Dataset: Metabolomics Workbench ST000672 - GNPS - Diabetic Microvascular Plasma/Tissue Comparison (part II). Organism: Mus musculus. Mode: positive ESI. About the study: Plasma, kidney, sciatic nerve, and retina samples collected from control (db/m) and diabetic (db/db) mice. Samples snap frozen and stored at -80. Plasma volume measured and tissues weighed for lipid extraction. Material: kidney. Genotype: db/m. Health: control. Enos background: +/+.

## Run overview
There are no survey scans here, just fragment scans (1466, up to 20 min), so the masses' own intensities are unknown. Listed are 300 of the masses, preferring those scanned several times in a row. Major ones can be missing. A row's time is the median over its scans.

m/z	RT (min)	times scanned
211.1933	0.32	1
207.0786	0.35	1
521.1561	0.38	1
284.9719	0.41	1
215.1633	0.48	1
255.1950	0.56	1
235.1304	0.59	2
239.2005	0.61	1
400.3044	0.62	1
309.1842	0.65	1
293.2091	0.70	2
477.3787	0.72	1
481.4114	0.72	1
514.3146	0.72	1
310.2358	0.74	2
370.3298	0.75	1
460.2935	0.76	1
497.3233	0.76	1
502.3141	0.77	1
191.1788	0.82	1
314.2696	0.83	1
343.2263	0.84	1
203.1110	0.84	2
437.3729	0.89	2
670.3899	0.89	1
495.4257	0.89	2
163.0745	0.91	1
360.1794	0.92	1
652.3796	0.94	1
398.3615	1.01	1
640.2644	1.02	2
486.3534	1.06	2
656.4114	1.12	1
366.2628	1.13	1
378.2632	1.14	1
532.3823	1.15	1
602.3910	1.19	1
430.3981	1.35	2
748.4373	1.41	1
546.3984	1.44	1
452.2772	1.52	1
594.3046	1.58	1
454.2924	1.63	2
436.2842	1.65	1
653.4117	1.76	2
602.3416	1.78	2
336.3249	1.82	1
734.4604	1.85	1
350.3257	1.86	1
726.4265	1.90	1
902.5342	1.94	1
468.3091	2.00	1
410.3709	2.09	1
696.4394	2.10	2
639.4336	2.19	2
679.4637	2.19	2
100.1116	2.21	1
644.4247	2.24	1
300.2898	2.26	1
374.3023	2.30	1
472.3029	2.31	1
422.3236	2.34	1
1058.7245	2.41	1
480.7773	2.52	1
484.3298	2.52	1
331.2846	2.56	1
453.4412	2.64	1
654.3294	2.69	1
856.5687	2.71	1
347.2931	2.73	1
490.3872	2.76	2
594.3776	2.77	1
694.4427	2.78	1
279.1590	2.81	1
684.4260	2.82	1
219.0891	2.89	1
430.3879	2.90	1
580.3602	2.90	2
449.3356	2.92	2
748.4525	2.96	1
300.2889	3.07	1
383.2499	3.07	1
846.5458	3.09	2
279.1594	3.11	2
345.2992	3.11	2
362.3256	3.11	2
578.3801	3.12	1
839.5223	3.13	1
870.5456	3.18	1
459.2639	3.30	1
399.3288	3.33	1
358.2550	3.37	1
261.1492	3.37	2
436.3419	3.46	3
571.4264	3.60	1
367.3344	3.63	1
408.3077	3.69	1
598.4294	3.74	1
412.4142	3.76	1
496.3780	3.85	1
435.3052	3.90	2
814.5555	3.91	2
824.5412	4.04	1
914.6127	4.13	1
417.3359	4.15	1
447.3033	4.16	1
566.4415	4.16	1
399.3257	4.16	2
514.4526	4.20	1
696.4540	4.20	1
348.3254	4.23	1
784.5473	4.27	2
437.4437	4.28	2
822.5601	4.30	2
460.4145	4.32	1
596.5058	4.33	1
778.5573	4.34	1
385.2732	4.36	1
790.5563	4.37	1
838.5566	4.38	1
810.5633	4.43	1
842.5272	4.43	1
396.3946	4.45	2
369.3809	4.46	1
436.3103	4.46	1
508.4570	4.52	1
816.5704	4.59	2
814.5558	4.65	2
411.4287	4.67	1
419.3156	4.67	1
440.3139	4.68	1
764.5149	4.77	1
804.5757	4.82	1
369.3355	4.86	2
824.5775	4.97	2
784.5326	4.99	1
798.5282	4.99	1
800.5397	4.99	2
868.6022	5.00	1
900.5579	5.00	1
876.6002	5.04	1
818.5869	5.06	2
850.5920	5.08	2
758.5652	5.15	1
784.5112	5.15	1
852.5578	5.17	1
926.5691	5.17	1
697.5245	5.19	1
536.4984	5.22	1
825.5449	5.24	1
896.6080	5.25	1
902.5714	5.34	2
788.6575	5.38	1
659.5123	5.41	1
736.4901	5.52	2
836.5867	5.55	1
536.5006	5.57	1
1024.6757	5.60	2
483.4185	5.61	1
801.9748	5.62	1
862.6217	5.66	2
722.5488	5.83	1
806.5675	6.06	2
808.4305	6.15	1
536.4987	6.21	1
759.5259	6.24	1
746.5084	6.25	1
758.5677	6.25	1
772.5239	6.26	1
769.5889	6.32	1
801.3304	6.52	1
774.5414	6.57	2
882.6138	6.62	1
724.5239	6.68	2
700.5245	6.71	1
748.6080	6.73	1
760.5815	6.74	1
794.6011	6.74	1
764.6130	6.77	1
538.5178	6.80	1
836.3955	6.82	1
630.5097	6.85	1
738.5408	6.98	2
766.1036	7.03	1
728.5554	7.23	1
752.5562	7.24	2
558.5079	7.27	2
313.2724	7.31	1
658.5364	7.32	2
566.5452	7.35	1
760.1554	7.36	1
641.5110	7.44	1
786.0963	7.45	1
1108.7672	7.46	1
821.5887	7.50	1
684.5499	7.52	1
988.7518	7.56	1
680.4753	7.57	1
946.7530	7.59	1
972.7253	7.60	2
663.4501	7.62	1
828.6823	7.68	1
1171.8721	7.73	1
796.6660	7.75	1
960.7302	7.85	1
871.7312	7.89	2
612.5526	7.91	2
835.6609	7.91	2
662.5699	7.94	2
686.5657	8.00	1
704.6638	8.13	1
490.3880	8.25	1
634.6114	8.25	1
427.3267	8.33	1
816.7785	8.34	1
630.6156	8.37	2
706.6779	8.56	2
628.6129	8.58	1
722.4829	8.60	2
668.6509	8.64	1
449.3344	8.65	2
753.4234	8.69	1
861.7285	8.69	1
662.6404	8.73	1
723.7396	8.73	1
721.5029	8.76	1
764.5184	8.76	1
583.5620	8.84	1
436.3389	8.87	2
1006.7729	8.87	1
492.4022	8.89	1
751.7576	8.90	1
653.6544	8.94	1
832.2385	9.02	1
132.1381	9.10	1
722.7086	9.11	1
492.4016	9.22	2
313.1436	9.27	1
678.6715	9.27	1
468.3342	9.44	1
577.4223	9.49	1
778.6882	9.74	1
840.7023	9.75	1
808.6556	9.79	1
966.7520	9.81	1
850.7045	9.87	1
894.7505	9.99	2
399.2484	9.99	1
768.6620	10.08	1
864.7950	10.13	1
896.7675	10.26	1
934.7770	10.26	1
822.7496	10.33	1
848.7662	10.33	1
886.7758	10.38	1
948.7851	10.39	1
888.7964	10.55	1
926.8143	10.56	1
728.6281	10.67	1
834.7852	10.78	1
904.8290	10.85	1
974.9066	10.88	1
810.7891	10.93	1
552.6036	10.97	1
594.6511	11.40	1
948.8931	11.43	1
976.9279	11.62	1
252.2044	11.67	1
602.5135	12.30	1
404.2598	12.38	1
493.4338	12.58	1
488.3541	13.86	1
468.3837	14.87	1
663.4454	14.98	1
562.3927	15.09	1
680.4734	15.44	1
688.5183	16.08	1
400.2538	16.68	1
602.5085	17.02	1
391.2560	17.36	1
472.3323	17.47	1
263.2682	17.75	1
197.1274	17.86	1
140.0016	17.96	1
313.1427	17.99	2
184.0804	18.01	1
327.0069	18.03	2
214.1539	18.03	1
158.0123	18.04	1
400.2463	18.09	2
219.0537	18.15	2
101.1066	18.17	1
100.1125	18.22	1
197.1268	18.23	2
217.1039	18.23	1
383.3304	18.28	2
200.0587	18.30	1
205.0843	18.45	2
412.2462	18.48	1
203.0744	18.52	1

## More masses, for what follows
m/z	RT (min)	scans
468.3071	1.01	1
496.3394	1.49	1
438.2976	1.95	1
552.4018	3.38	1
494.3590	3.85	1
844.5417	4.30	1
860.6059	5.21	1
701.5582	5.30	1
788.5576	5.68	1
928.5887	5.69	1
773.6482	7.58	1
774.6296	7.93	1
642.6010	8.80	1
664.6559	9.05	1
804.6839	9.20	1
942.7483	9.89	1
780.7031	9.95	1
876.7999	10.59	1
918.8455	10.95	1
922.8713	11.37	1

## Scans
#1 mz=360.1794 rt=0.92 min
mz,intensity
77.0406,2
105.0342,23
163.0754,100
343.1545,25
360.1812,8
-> [M+NH4]+ of C20H22O5; a weak lead is Di(propylene glycol) dibenzoate, CC(COCC(C)OC(=O)c1ccccc1)OC(=O)c1ccccc1 or something close to it. Confidence 0.58.
Structure candidates for C20H22O5 [M+NH4]+, most likely first:
  Di(propylene glycol) dibenzoate, CC(COCC(C)OC(=O)c1ccccc1)OC(=O)c1ccccc1, p=0.40
  3-(3-benzoyloxypropoxy)propyl benzoate, O=C(OCCCOCCCOC(=O)c1ccccc1)c1ccccc1, p=0.08
  2-(2-benzoyloxypropoxy)propyl benzoate, CC(COC(=O)c1ccccc1)OCC(C)OC(=O)c1ccccc1, p=0.04
  2-(1-benzoyloxypropan-2-yloxy)propyl benzoate, CC(COC(=O)c1ccccc1)OC(C)COC(=O)c1ccccc1, p=0.03
  something else, p=0.45
Assigned peaks:
  105.0342 C7H5O+
  163.0754 C10H11O2+ (loss of C10H15NO3)
  343.1545 C20H23O5+ (loss of NH3)
  360.1812 C20H26NO5+ (precursor)

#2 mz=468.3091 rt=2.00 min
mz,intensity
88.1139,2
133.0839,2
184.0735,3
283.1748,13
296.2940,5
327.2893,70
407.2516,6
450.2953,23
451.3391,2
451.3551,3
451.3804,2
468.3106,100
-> LPE 17:0, C22H46NO7P, [M+H]+; lysophosphatidylethanolamine by its class-specific fragments.
Assigned peaks:
  296.2940 C19H38NO+ (loss of C3H9O6P)
  327.2893 C20H39O3+ (loss of C2H8NO4P)
  450.2953 C22H45NO6P+ (loss of H2O)
  468.3106 C22H47NO7P+ (precursor)

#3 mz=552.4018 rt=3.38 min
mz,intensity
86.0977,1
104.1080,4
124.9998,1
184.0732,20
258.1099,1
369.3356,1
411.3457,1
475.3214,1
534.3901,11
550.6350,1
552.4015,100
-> LPC 20:0, C28H58NO7P, [M+H]+; lysophosphatidylcholine by its class-specific fragments. The spectrum gives chain length, not branching or attachment site.
Assigned peaks:
  104.1080 C5H14NO+
  124.9998 C2H6O4P+
  369.3356 C23H45O3+ (loss of C5H14NO4P)
  534.3901 C28H57NO6P+ (loss of H2O)
  552.4015 C28H59NO7P+ (precursor)

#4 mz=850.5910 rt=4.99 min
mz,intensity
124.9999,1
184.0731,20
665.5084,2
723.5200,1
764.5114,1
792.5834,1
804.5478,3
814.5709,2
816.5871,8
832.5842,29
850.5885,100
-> Likely the lipid PC 40:6;O (C48H84NO9P, [M+H]+). This scan alone may not settle the call. Confidence 0.79.
Assigned peaks:
  665.5084 C36H74O8P+ (loss of C12H11NO)
  804.5478 C46H79NO8P+ (loss of C2H6O)
  814.5709 C48H81NO7P+ (loss of 2 H2O)
  832.5842 C48H83NO8P+ (loss of H2O)
  850.5885 C48H85NO9P+ (precursor)

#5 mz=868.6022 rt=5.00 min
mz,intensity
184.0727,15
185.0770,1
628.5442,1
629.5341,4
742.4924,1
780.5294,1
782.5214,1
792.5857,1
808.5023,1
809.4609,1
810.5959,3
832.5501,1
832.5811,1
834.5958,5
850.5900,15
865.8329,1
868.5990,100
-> A weak lead: PC 40:5;O2, C48H86NO10P, [M+H]+. Confidence 0.58.
Assigned peaks:
  628.5442 C37H75NO4P+
  629.5341 C37H73O7+
  780.5294 C47H75NO6P+
  792.5857 C46H83NO7P+ (loss of C2H4O3)
  810.5959 C46H85NO8P+ (loss of C2H2O2)
  832.5811 C48H83NO8P+ (loss of 2 H2O)
  850.5900 C48H85NO9P+ (loss of H2O)
  868.5990 C48H87NO10P+ (precursor)

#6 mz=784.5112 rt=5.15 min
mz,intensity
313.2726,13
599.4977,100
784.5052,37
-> Lipid: PS 36:4 (C42H74NO10P, [M+H]+).
Assigned peaks:
  313.2726 C19H37O3+
  784.5052 C42H75NO10P+ (precursor)

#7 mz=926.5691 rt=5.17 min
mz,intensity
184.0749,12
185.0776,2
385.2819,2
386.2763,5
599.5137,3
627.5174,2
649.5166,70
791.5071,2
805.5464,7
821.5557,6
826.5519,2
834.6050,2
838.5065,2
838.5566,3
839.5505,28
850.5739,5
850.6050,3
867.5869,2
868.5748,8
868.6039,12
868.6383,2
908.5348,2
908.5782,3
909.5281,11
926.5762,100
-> Level 3: PI 40:7 | C49H81O13P | [M+NH4]+.
Assigned peaks:
  599.5137 C36H72O4P+
  821.5557 C43H82O12P+ (loss of C6H3NO)
  926.5762 C49H85NO13P+ (precursor)

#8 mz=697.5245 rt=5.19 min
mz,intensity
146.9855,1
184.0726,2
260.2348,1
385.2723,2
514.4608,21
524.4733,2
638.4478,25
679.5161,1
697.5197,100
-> [M+Na]+ of SM 32:1;O2, C37H75N2O6P. Confidence 0.95.
Assigned peaks:
  146.9855 C4H4O4P+
  638.4478 C34H66NNaO6P+ (loss of C3H9N)
  697.5197 C37H75N2NaO6P+ (precursor)

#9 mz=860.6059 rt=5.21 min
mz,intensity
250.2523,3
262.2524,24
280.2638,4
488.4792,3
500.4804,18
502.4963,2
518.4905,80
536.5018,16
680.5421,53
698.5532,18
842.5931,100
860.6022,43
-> A weak lead: Hex2Cer 34:2;O2, C46H85NO13, [M+H]+. Confidence 0.81.
Assigned peaks:
  262.2524 C18H32N+
  280.2638 C18H34NO+
  518.4905 C34H64NO2+
  536.5018 C34H66NO3+
  680.5421 C40H74NO7+ (loss of C6H12O6)
  698.5532 C40H76NO8+ (loss of C6H10O5)
  842.5931 C46H84NO12+ (loss of H2O)
  860.6022 C46H86NO13+ (precursor)

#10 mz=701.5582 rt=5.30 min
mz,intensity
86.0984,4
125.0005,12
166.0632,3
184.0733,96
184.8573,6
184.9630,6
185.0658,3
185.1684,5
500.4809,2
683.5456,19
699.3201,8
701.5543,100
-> SM 34:2;O2, C39H77N2O6P, [M+H]+; sphingomyelin by its class-specific fragments. Only the total of carbons and double bonds is known.
Assigned peaks:
  125.0005 C2H6O4P+
  683.5456 C39H76N2O5P+ (loss of H2O)
  701.5543 C39H78N2O6P+ (precursor)

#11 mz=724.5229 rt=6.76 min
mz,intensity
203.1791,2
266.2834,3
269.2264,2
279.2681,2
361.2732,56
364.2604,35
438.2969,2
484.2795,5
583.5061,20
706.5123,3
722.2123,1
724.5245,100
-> A weak lead: PE O-36:5, C41H74NO7P, [M+H]+. Confidence 0.59.
Assigned peaks:
  203.1791 C15H23+
  266.2834 C18H36N+
  279.2681 C19H35O+
  361.2732 C23H37O3+
  364.2604 C18H39NO4P+
  484.2795 C25H43NO6P+
  583.5061 C39H67O3+ (loss of C2H8NO4P)
  706.5123 C41H73NO6P+ (loss of H2O)
  724.5245 C41H75NO7P+ (precursor)

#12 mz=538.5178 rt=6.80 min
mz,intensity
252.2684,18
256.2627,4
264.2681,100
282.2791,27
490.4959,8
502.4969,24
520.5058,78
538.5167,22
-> ceramide; Cer 18:1;O2/16:0; C34H67NO3; [M+H]+.
Assigned peaks:
  252.2684 C17H34N+
  256.2627 C16H34NO+
  264.2681 C18H34N+
  282.2791 C18H36NO+
  490.4959 C33H64NO+ (loss of CH4O2)
  502.4969 C34H64NO+ (loss of 2 H2O)
  520.5058 C34H66NO2+ (loss of H2O)
  538.5167 C34H68NO3+ (precursor)

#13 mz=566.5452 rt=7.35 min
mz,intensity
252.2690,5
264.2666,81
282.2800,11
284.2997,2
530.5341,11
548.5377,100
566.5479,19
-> Cer 18:1;O2/18:0, C36H71NO3, [M+H]+; ceramide by its class-specific fragments.
Assigned peaks:
  252.2690 C17H34N+
  264.2666 C18H34N+
  282.2800 C18H36NO+
  530.5341 C36H68NO+ (loss of 2 H2O)
  548.5377 C36H70NO2+ (loss of H2O)
  566.5479 C36H72NO3+ (precursor)

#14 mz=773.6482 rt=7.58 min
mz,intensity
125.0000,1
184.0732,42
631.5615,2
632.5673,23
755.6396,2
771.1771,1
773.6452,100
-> SM 39:1;O2, C44H89N2O6P, [M+H]+; sphingomyelin by its class-specific fragments.
Assigned peaks:
  755.6396 C44H88N2O5P+ (loss of H2O)
  773.6452 C44H90N2O6P+ (precursor)

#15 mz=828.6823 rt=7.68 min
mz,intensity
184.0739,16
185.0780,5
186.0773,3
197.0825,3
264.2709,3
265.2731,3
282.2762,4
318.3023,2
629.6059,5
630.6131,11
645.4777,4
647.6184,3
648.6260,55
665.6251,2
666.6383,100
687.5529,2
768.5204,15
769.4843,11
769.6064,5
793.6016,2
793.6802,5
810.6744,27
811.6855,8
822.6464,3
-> A weak lead: HexCer 42:1;O3, C48H93NO9, [M+H]+. Confidence 0.52.
Assigned peaks:
  629.6059 C39H81O5+ (loss of C9H13NO4)
  648.6260 C42H82NO3+ (loss of C6H12O6)
  666.6383 C42H84NO4+ (loss of C6H10O5)

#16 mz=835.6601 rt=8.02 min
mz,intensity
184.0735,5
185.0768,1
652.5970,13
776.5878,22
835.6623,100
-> [M+Na]+ of SM 42:2;O2, C47H93N2O6P. Confidence 0.95.
Assigned peaks:
  776.5878 C44H84NNaO6P+ (loss of C3H9N)
  835.6623 C47H93N2NaO6P+ (precursor)

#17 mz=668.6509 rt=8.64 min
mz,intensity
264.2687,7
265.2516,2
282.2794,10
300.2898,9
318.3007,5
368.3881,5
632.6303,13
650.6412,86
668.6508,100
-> A weak lead: Cer 42:0;O3, C42H85NO4, [M+H]+. Confidence 0.53.
Assigned peaks:
  264.2687 C18H34N+
  282.2794 C18H36NO+
  300.2898 C18H38NO2+
  318.3007 C18H40NO3+
  368.3881 C24H50NO+
  632.6303 C42H82NO2+ (loss of 2 H2O)
  650.6412 C42H84NO3+ (loss of H2O)
  668.6508 C42H86NO4+ (precursor)

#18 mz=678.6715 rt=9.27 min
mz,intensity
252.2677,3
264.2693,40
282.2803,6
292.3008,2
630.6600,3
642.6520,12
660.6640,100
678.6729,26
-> Lipid: Cer 18:1;O2/26:0 (C44H87NO3, [M+H]+).
Assigned peaks:
  264.2693 C18H34N+
  282.2803 C18H36NO+
  642.6520 C44H84NO+ (loss of 2 H2O)
  660.6640 C44H86NO2+ (loss of H2O)
  678.6729 C44H88NO3+ (precursor)

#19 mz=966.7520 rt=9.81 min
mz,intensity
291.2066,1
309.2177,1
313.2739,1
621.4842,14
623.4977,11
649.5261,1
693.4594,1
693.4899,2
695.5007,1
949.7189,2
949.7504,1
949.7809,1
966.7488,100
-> triacylglycerol; TG 60:13; C63H96O6; [M+NH4]+.
Assigned peaks:
  313.2739 C19H37O3+
  621.4842 C41H65O4+
  693.4899 C47H65O4+
  695.5007 C47H67O4+
  966.7488 C63H100NO6+ (precursor)

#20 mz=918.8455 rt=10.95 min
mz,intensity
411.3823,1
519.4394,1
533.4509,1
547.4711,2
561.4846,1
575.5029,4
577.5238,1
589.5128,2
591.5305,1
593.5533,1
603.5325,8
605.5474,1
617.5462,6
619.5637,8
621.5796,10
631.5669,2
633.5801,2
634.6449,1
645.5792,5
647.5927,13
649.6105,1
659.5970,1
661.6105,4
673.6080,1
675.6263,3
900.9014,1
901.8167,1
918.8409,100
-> Level 3: TG 55:2 | C58H108O6 | [M+NH4]+. Only the total of carbons and double bonds is known.
Assigned peaks:
  519.4394 C33H59O4+
  547.4711 C35H63O4+
  561.4846 C36H65O4+
  575.5029 C37H67O4+
  577.5238 C37H69O4+
  591.5305 C38H71O4+
  593.5533 C38H73O4+
  603.5325 C39H71O4+
  605.5474 C39H73O4+
  617.5462 C40H73O4+
  619.5637 C40H75O4+
  621.5796 C40H77O4+
  631.5669 C41H75O4+
  633.5801 C41H77O4+
  634.6449 C42H84NO2+
  645.5792 C42H77O4+
  647.5927 C42H79O4+
  649.6105 C42H81O4+
  659.5970 C43H79O4+
  661.6105 C43H81O4+
  673.6080 C44H81O4+
  675.6263 C44H83O4+
  901.8167 C58H109O6+ (loss of NH3)
  918.8409 C58H112NO6+ (precursor)

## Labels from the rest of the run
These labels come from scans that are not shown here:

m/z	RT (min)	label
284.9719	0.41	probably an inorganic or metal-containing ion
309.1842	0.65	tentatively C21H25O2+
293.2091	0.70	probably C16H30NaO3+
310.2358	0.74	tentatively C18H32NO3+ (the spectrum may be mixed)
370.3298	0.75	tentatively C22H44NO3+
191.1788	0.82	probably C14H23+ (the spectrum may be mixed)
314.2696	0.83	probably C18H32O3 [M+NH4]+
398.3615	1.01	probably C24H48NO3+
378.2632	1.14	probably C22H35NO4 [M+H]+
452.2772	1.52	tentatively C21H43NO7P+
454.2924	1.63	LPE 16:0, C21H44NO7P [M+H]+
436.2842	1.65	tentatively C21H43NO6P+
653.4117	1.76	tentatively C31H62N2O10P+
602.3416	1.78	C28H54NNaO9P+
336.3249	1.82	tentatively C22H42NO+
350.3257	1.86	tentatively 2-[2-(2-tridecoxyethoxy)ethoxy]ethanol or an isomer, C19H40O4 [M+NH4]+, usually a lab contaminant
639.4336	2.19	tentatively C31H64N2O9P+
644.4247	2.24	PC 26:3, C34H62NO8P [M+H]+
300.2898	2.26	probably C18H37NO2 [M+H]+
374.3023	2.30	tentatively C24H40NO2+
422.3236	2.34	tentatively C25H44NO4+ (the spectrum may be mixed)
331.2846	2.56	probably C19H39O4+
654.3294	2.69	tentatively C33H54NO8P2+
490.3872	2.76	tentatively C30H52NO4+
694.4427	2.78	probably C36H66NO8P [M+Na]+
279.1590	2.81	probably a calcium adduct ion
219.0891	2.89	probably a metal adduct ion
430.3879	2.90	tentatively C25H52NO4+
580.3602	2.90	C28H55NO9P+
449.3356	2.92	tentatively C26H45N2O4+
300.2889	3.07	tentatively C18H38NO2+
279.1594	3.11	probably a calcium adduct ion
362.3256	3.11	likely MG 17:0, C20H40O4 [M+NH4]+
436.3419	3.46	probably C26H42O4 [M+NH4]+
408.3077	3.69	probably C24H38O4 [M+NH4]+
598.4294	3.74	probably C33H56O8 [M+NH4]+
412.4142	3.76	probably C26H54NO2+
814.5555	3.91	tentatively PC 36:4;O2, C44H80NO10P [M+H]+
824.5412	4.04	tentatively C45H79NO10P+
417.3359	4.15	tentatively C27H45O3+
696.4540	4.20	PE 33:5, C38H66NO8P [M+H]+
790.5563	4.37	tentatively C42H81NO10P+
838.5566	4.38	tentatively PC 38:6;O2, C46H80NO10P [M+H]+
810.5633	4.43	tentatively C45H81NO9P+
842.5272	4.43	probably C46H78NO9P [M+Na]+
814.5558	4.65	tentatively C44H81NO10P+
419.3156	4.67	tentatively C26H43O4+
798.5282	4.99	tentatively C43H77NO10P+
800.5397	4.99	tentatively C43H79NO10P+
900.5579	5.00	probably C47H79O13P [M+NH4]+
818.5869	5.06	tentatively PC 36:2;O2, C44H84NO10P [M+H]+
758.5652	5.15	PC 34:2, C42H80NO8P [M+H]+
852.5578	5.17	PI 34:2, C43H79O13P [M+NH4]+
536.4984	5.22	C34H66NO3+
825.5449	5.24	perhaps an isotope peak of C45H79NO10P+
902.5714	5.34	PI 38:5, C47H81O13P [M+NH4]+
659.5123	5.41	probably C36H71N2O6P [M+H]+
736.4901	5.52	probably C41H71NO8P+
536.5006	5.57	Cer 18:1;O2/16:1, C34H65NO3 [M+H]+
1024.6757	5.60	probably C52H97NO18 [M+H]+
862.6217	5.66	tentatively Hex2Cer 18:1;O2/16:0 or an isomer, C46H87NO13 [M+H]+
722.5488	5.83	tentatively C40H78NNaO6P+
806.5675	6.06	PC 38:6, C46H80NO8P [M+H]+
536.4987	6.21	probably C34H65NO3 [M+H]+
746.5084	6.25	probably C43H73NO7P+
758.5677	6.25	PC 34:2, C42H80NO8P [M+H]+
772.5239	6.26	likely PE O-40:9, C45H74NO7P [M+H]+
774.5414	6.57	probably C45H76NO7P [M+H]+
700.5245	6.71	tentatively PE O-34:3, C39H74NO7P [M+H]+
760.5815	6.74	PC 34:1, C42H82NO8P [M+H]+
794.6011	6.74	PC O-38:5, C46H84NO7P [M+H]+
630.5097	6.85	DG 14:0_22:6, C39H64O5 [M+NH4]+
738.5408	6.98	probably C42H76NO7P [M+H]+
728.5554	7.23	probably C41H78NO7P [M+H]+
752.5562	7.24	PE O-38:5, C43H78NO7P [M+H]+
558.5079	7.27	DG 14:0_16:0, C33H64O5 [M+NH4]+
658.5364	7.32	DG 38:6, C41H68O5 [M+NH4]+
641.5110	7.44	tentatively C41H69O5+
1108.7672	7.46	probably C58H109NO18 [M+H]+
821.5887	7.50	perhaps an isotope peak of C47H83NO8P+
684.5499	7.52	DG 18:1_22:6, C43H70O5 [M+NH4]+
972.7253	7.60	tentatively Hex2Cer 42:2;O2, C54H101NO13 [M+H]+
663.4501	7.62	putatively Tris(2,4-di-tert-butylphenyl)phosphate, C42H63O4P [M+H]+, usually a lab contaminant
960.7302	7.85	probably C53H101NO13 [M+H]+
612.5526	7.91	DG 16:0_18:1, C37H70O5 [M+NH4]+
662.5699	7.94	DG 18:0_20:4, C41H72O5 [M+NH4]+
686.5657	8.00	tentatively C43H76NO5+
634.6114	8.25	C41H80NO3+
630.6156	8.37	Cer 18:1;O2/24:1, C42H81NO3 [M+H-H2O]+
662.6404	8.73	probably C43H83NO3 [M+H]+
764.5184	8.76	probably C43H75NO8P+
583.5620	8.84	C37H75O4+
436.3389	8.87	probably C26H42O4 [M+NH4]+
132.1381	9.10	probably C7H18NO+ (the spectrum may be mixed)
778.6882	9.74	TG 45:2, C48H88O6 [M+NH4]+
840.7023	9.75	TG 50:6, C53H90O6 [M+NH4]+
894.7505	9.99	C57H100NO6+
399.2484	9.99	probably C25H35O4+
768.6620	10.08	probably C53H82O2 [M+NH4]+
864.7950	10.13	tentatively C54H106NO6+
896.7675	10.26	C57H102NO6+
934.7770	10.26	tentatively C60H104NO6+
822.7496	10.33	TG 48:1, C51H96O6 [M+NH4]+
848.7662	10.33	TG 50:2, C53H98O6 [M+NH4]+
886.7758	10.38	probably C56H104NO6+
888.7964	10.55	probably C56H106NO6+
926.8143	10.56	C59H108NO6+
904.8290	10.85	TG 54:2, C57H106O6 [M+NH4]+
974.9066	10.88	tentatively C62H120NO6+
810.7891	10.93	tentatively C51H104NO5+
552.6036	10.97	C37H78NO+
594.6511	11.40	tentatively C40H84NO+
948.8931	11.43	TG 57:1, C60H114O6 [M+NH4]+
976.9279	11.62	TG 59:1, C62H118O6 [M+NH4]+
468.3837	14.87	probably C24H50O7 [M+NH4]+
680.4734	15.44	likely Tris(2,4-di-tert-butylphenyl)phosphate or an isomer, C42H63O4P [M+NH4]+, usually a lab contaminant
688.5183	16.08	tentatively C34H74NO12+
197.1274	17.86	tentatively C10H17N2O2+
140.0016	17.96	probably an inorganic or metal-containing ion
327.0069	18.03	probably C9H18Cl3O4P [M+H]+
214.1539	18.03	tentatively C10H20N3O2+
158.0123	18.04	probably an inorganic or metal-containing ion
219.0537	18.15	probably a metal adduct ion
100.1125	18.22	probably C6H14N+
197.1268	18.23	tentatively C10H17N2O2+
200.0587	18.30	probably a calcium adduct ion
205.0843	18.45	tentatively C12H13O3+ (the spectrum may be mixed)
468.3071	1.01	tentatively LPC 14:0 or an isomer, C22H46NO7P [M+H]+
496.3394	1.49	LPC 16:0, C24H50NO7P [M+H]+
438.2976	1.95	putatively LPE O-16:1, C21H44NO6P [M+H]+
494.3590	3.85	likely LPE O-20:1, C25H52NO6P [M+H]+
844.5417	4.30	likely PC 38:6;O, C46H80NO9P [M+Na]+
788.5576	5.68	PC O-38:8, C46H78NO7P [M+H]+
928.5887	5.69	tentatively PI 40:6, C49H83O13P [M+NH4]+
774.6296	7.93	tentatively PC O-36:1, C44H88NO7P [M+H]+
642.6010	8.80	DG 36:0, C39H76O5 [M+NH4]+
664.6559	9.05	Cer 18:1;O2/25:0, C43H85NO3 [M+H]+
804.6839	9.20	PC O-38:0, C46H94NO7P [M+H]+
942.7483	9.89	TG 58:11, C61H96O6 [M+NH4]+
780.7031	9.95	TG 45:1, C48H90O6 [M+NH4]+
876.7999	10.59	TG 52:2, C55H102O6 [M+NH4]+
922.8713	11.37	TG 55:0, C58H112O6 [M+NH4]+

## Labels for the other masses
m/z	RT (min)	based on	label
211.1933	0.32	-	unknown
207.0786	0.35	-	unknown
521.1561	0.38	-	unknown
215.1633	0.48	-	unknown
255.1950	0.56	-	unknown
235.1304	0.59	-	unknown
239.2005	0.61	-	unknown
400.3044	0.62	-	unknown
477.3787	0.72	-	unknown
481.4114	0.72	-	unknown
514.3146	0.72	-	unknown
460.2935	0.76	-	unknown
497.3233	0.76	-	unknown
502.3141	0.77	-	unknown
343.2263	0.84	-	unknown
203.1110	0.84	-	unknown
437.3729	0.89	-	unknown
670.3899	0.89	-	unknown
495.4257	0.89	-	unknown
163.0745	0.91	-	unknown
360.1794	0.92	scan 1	tentatively Di(propylene glycol) dibenzoate or an isomer, C20H22O5 [M+NH4]+, usually a lab contaminant
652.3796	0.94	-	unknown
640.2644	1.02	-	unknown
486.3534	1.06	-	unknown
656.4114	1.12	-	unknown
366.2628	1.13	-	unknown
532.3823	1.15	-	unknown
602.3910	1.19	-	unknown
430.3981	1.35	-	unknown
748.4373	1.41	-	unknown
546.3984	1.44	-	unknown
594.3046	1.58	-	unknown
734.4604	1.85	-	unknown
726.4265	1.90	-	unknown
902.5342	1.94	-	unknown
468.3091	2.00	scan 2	LPE 17:0, C22H46NO7P [M+H]+
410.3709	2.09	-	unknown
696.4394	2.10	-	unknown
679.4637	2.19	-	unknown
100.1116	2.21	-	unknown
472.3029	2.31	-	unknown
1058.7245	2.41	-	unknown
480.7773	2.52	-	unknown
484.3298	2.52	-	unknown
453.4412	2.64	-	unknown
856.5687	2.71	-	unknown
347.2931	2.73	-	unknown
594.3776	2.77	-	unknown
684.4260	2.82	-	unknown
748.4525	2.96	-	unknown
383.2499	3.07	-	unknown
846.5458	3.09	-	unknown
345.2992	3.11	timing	probably [M+H]+ of the molecule that gives 362.3256 (likely MG 17:0)
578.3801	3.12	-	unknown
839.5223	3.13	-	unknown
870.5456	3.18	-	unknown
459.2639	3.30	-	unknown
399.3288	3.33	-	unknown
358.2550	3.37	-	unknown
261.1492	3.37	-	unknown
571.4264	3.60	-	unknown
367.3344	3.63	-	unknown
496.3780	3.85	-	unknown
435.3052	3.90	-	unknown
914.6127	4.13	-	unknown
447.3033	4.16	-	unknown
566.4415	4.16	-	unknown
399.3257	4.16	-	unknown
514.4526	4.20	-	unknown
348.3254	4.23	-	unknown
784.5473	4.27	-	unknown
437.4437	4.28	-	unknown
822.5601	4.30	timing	probably [M+H]+ of the molecule that gives 844.5417 (likely PC 38:6;O)
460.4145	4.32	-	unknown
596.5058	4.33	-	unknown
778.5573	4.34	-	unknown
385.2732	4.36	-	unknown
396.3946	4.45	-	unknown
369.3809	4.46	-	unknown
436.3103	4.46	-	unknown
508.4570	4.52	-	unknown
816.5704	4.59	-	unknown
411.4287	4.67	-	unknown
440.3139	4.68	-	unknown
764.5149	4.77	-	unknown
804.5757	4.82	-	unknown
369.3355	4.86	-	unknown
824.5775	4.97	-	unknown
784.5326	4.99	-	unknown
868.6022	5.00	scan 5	tentatively PC 40:5;O2, C48H86NO10P [M+H]+
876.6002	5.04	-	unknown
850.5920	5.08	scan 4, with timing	likely PC 40:6;O, C48H84NO9P [M+H]+, though it may just be [M+H-H2O]+ of the molecule that gives 868.6022 (tentatively PC 40:5;O2)
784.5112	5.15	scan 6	PS 36:4, C42H74NO10P [M+H]+
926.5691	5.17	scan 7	PI 40:7, C49H81O13P [M+NH4]+
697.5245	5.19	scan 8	SM 32:1;O2, C37H75N2O6P [M+Na]+
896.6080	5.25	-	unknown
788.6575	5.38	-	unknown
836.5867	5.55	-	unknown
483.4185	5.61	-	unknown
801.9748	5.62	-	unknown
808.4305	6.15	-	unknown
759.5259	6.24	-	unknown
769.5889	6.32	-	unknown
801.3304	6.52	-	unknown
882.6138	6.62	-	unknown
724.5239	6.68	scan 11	tentatively PE O-36:5, C41H74NO7P [M+H]+
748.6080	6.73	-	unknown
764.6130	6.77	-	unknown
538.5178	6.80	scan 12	Cer 18:1;O2/16:0, C34H67NO3 [M+H]+
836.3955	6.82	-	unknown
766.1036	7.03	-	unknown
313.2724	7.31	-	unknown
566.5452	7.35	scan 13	Cer 18:1;O2/18:0, C36H71NO3 [M+H]+
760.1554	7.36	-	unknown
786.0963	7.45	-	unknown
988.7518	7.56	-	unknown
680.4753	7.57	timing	probably [M+NH4]+ of the molecule that gives 663.4501 (putatively Tris(2,4-di-tert-butylphenyl)phosphate), usually a lab contaminant
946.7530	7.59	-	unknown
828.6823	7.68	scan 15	tentatively HexCer 42:1;O3, C48H93NO9 [M+H]+
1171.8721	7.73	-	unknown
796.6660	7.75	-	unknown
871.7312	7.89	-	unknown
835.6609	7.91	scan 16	SM 42:2;O2, C47H93N2O6P [M+Na]+
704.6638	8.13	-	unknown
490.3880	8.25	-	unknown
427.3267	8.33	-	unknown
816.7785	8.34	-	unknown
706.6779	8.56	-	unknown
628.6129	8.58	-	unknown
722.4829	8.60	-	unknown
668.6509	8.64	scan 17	tentatively Cer 42:0;O3, C42H85NO4 [M+H]+
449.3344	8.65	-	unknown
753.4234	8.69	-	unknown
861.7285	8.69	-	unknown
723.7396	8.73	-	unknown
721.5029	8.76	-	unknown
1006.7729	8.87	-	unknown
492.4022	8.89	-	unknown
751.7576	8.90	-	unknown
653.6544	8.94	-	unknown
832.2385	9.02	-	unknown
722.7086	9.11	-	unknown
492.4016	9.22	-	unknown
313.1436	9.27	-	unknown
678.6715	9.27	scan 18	Cer 18:1;O2/26:0, C44H87NO3 [M+H]+
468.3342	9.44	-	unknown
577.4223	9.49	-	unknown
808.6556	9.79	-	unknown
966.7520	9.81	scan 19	TG 60:13, C63H96O6 [M+NH4]+
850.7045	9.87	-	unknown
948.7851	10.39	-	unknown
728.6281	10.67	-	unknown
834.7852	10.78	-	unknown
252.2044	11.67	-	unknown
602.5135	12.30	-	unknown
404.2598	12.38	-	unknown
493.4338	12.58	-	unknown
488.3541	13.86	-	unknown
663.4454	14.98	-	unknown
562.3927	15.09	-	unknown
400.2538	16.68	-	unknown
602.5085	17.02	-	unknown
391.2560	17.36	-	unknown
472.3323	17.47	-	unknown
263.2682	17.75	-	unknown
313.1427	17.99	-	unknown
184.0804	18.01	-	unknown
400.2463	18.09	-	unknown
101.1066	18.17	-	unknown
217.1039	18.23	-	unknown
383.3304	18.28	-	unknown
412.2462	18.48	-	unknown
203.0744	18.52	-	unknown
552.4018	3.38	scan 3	LPC 20:0, C28H58NO7P [M+H]+
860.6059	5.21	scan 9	tentatively Hex2Cer 34:2;O2, C46H85NO13 [M+H]+
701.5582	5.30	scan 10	SM 34:2;O2, C39H77N2O6P [M+H]+
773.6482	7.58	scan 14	SM 39:1;O2, C44H89N2O6P [M+H]+
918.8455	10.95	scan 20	TG 55:2, C58H108O6 [M+NH4]+

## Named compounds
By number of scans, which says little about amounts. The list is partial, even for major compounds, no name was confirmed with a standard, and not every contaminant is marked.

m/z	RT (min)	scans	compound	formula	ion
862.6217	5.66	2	tentatively Hex2Cer 18:1;O2/16:0 or an isomer	C46H87NO13	[M+H]+
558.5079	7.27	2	DG 14:0_16:0	C33H64O5	[M+NH4]+
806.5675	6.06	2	PC 38:6	C46H80NO8P	[M+H]+
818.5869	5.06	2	tentatively PC 36:2;O2	C44H84NO10P	[M+H]+
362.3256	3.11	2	likely MG 17:0	C20H40O4	[M+NH4]+
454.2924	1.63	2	LPE 16:0	C21H44NO7P	[M+H]+
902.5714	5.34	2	PI 38:5	C47H81O13P	[M+NH4]+
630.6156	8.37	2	Cer 18:1;O2/24:1	C42H81NO3	[M+H-H2O]+
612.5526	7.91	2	DG 16:0_18:1	C37H70O5	[M+NH4]+
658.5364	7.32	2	DG 38:6	C41H68O5	[M+NH4]+
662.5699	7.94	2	DG 18:0_20:4	C41H72O5	[M+NH4]+
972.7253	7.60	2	tentatively Hex2Cer 42:2;O2	C54H101NO13	[M+H]+
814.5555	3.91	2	tentatively PC 36:4;O2	C44H80NO10P	[M+H]+
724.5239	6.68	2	tentatively PE O-36:5	C41H74NO7P	[M+H]+
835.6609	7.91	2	SM 42:2;O2	C47H93N2O6P	[M+Na]+
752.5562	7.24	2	PE O-38:5	C43H78NO7P	[M+H]+
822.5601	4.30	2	likely PC 38:6;O	C46H80NO9P	probably [M+H]+
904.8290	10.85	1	TG 54:2	C57H106O6	[M+NH4]+
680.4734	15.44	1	likely Tris(2,4-di-tert-butylphenyl)phosphate or an isomer, usually a lab contaminant	C42H63O4P	[M+NH4]+
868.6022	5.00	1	tentatively PC 40:5;O2	C48H86NO10P	[M+H]+
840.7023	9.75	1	TG 50:6	C53H90O6	[M+NH4]+
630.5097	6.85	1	DG 14:0_22:6	C39H64O5	[M+NH4]+
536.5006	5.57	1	Cer 18:1;O2/16:1	C34H65NO3	[M+H]+
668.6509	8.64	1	tentatively Cer 42:0;O3	C42H85NO4	[M+H]+
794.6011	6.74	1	PC O-38:5	C46H84NO7P	[M+H]+
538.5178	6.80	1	Cer 18:1;O2/16:0	C34H67NO3	[M+H]+
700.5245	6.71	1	tentatively PE O-34:3	C39H74NO7P	[M+H]+
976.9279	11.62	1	TG 59:1	C62H118O6	[M+NH4]+
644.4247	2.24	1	PC 26:3	C34H62NO8P	[M+H]+
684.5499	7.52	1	DG 18:1_22:6	C43H70O5	[M+NH4]+
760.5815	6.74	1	PC 34:1	C42H82NO8P	[M+H]+
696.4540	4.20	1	PE 33:5	C38H66NO8P	[M+H]+
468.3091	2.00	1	LPE 17:0	C22H46NO7P	[M+H]+
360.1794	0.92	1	tentatively Di(propylene glycol) dibenzoate or an isomer, usually a lab contaminant	C20H22O5	[M+NH4]+
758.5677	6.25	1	PC 34:2	C42H80NO8P	[M+H]+
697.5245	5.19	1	SM 32:1;O2	C37H75N2O6P	[M+Na]+
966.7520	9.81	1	TG 60:13	C63H96O6	[M+NH4]+
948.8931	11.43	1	TG 57:1	C60H114O6	[M+NH4]+
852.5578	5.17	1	PI 34:2	C43H79O13P	[M+NH4]+
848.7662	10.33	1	TG 50:2	C53H98O6	[M+NH4]+
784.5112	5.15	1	PS 36:4	C42H74NO10P	[M+H]+
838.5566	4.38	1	tentatively PC 38:6;O2	C46H80NO10P	[M+H]+
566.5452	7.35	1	Cer 18:1;O2/18:0	C36H71NO3	[M+H]+
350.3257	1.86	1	tentatively 2-[2-(2-tridecoxyethoxy)ethoxy]ethanol or an isomer, usually a lab contaminant	C19H40O4	[M+NH4]+
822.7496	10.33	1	TG 48:1	C51H96O6	[M+NH4]+
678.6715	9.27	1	Cer 18:1;O2/26:0	C44H87NO3	[M+H]+
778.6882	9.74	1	TG 45:2	C48H88O6	[M+NH4]+
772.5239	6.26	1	likely PE O-40:9	C45H74NO7P	[M+H]+
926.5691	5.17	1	PI 40:7	C49H81O13P	[M+NH4]+
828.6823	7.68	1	tentatively HexCer 42:1;O3	C48H93NO9	[M+H]+
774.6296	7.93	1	tentatively PC O-36:1	C44H88NO7P	[M+H]+
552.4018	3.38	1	LPC 20:0	C28H58NO7P	[M+H]+
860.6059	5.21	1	tentatively Hex2Cer 34:2;O2	C46H85NO13	[M+H]+
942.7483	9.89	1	TG 58:11	C61H96O6	[M+NH4]+
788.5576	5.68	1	PC O-38:8	C46H78NO7P	[M+H]+
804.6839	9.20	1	PC O-38:0	C46H94NO7P	[M+H]+
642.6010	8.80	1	DG 36:0	C39H76O5	[M+NH4]+
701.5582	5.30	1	SM 34:2;O2	C39H77N2O6P	[M+H]+
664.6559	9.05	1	Cer 18:1;O2/25:0	C43H85NO3	[M+H]+
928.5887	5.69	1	tentatively PI 40:6	C49H83O13P	[M+NH4]+
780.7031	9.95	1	TG 45:1	C48H90O6	[M+NH4]+
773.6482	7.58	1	SM 39:1;O2	C44H89N2O6P	[M+H]+
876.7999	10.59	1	TG 52:2	C55H102O6	[M+NH4]+
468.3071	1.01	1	tentatively LPC 14:0 or an isomer	C22H46NO7P	[M+H]+
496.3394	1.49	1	LPC 16:0	C24H50NO7P	[M+H]+
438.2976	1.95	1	putatively LPE O-16:1	C21H44NO6P	[M+H]+
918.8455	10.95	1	TG 55:2	C58H108O6	[M+NH4]+
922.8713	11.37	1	TG 55:0	C58H112O6	[M+NH4]+
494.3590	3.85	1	likely LPE O-20:1	C25H52NO6P	[M+H]+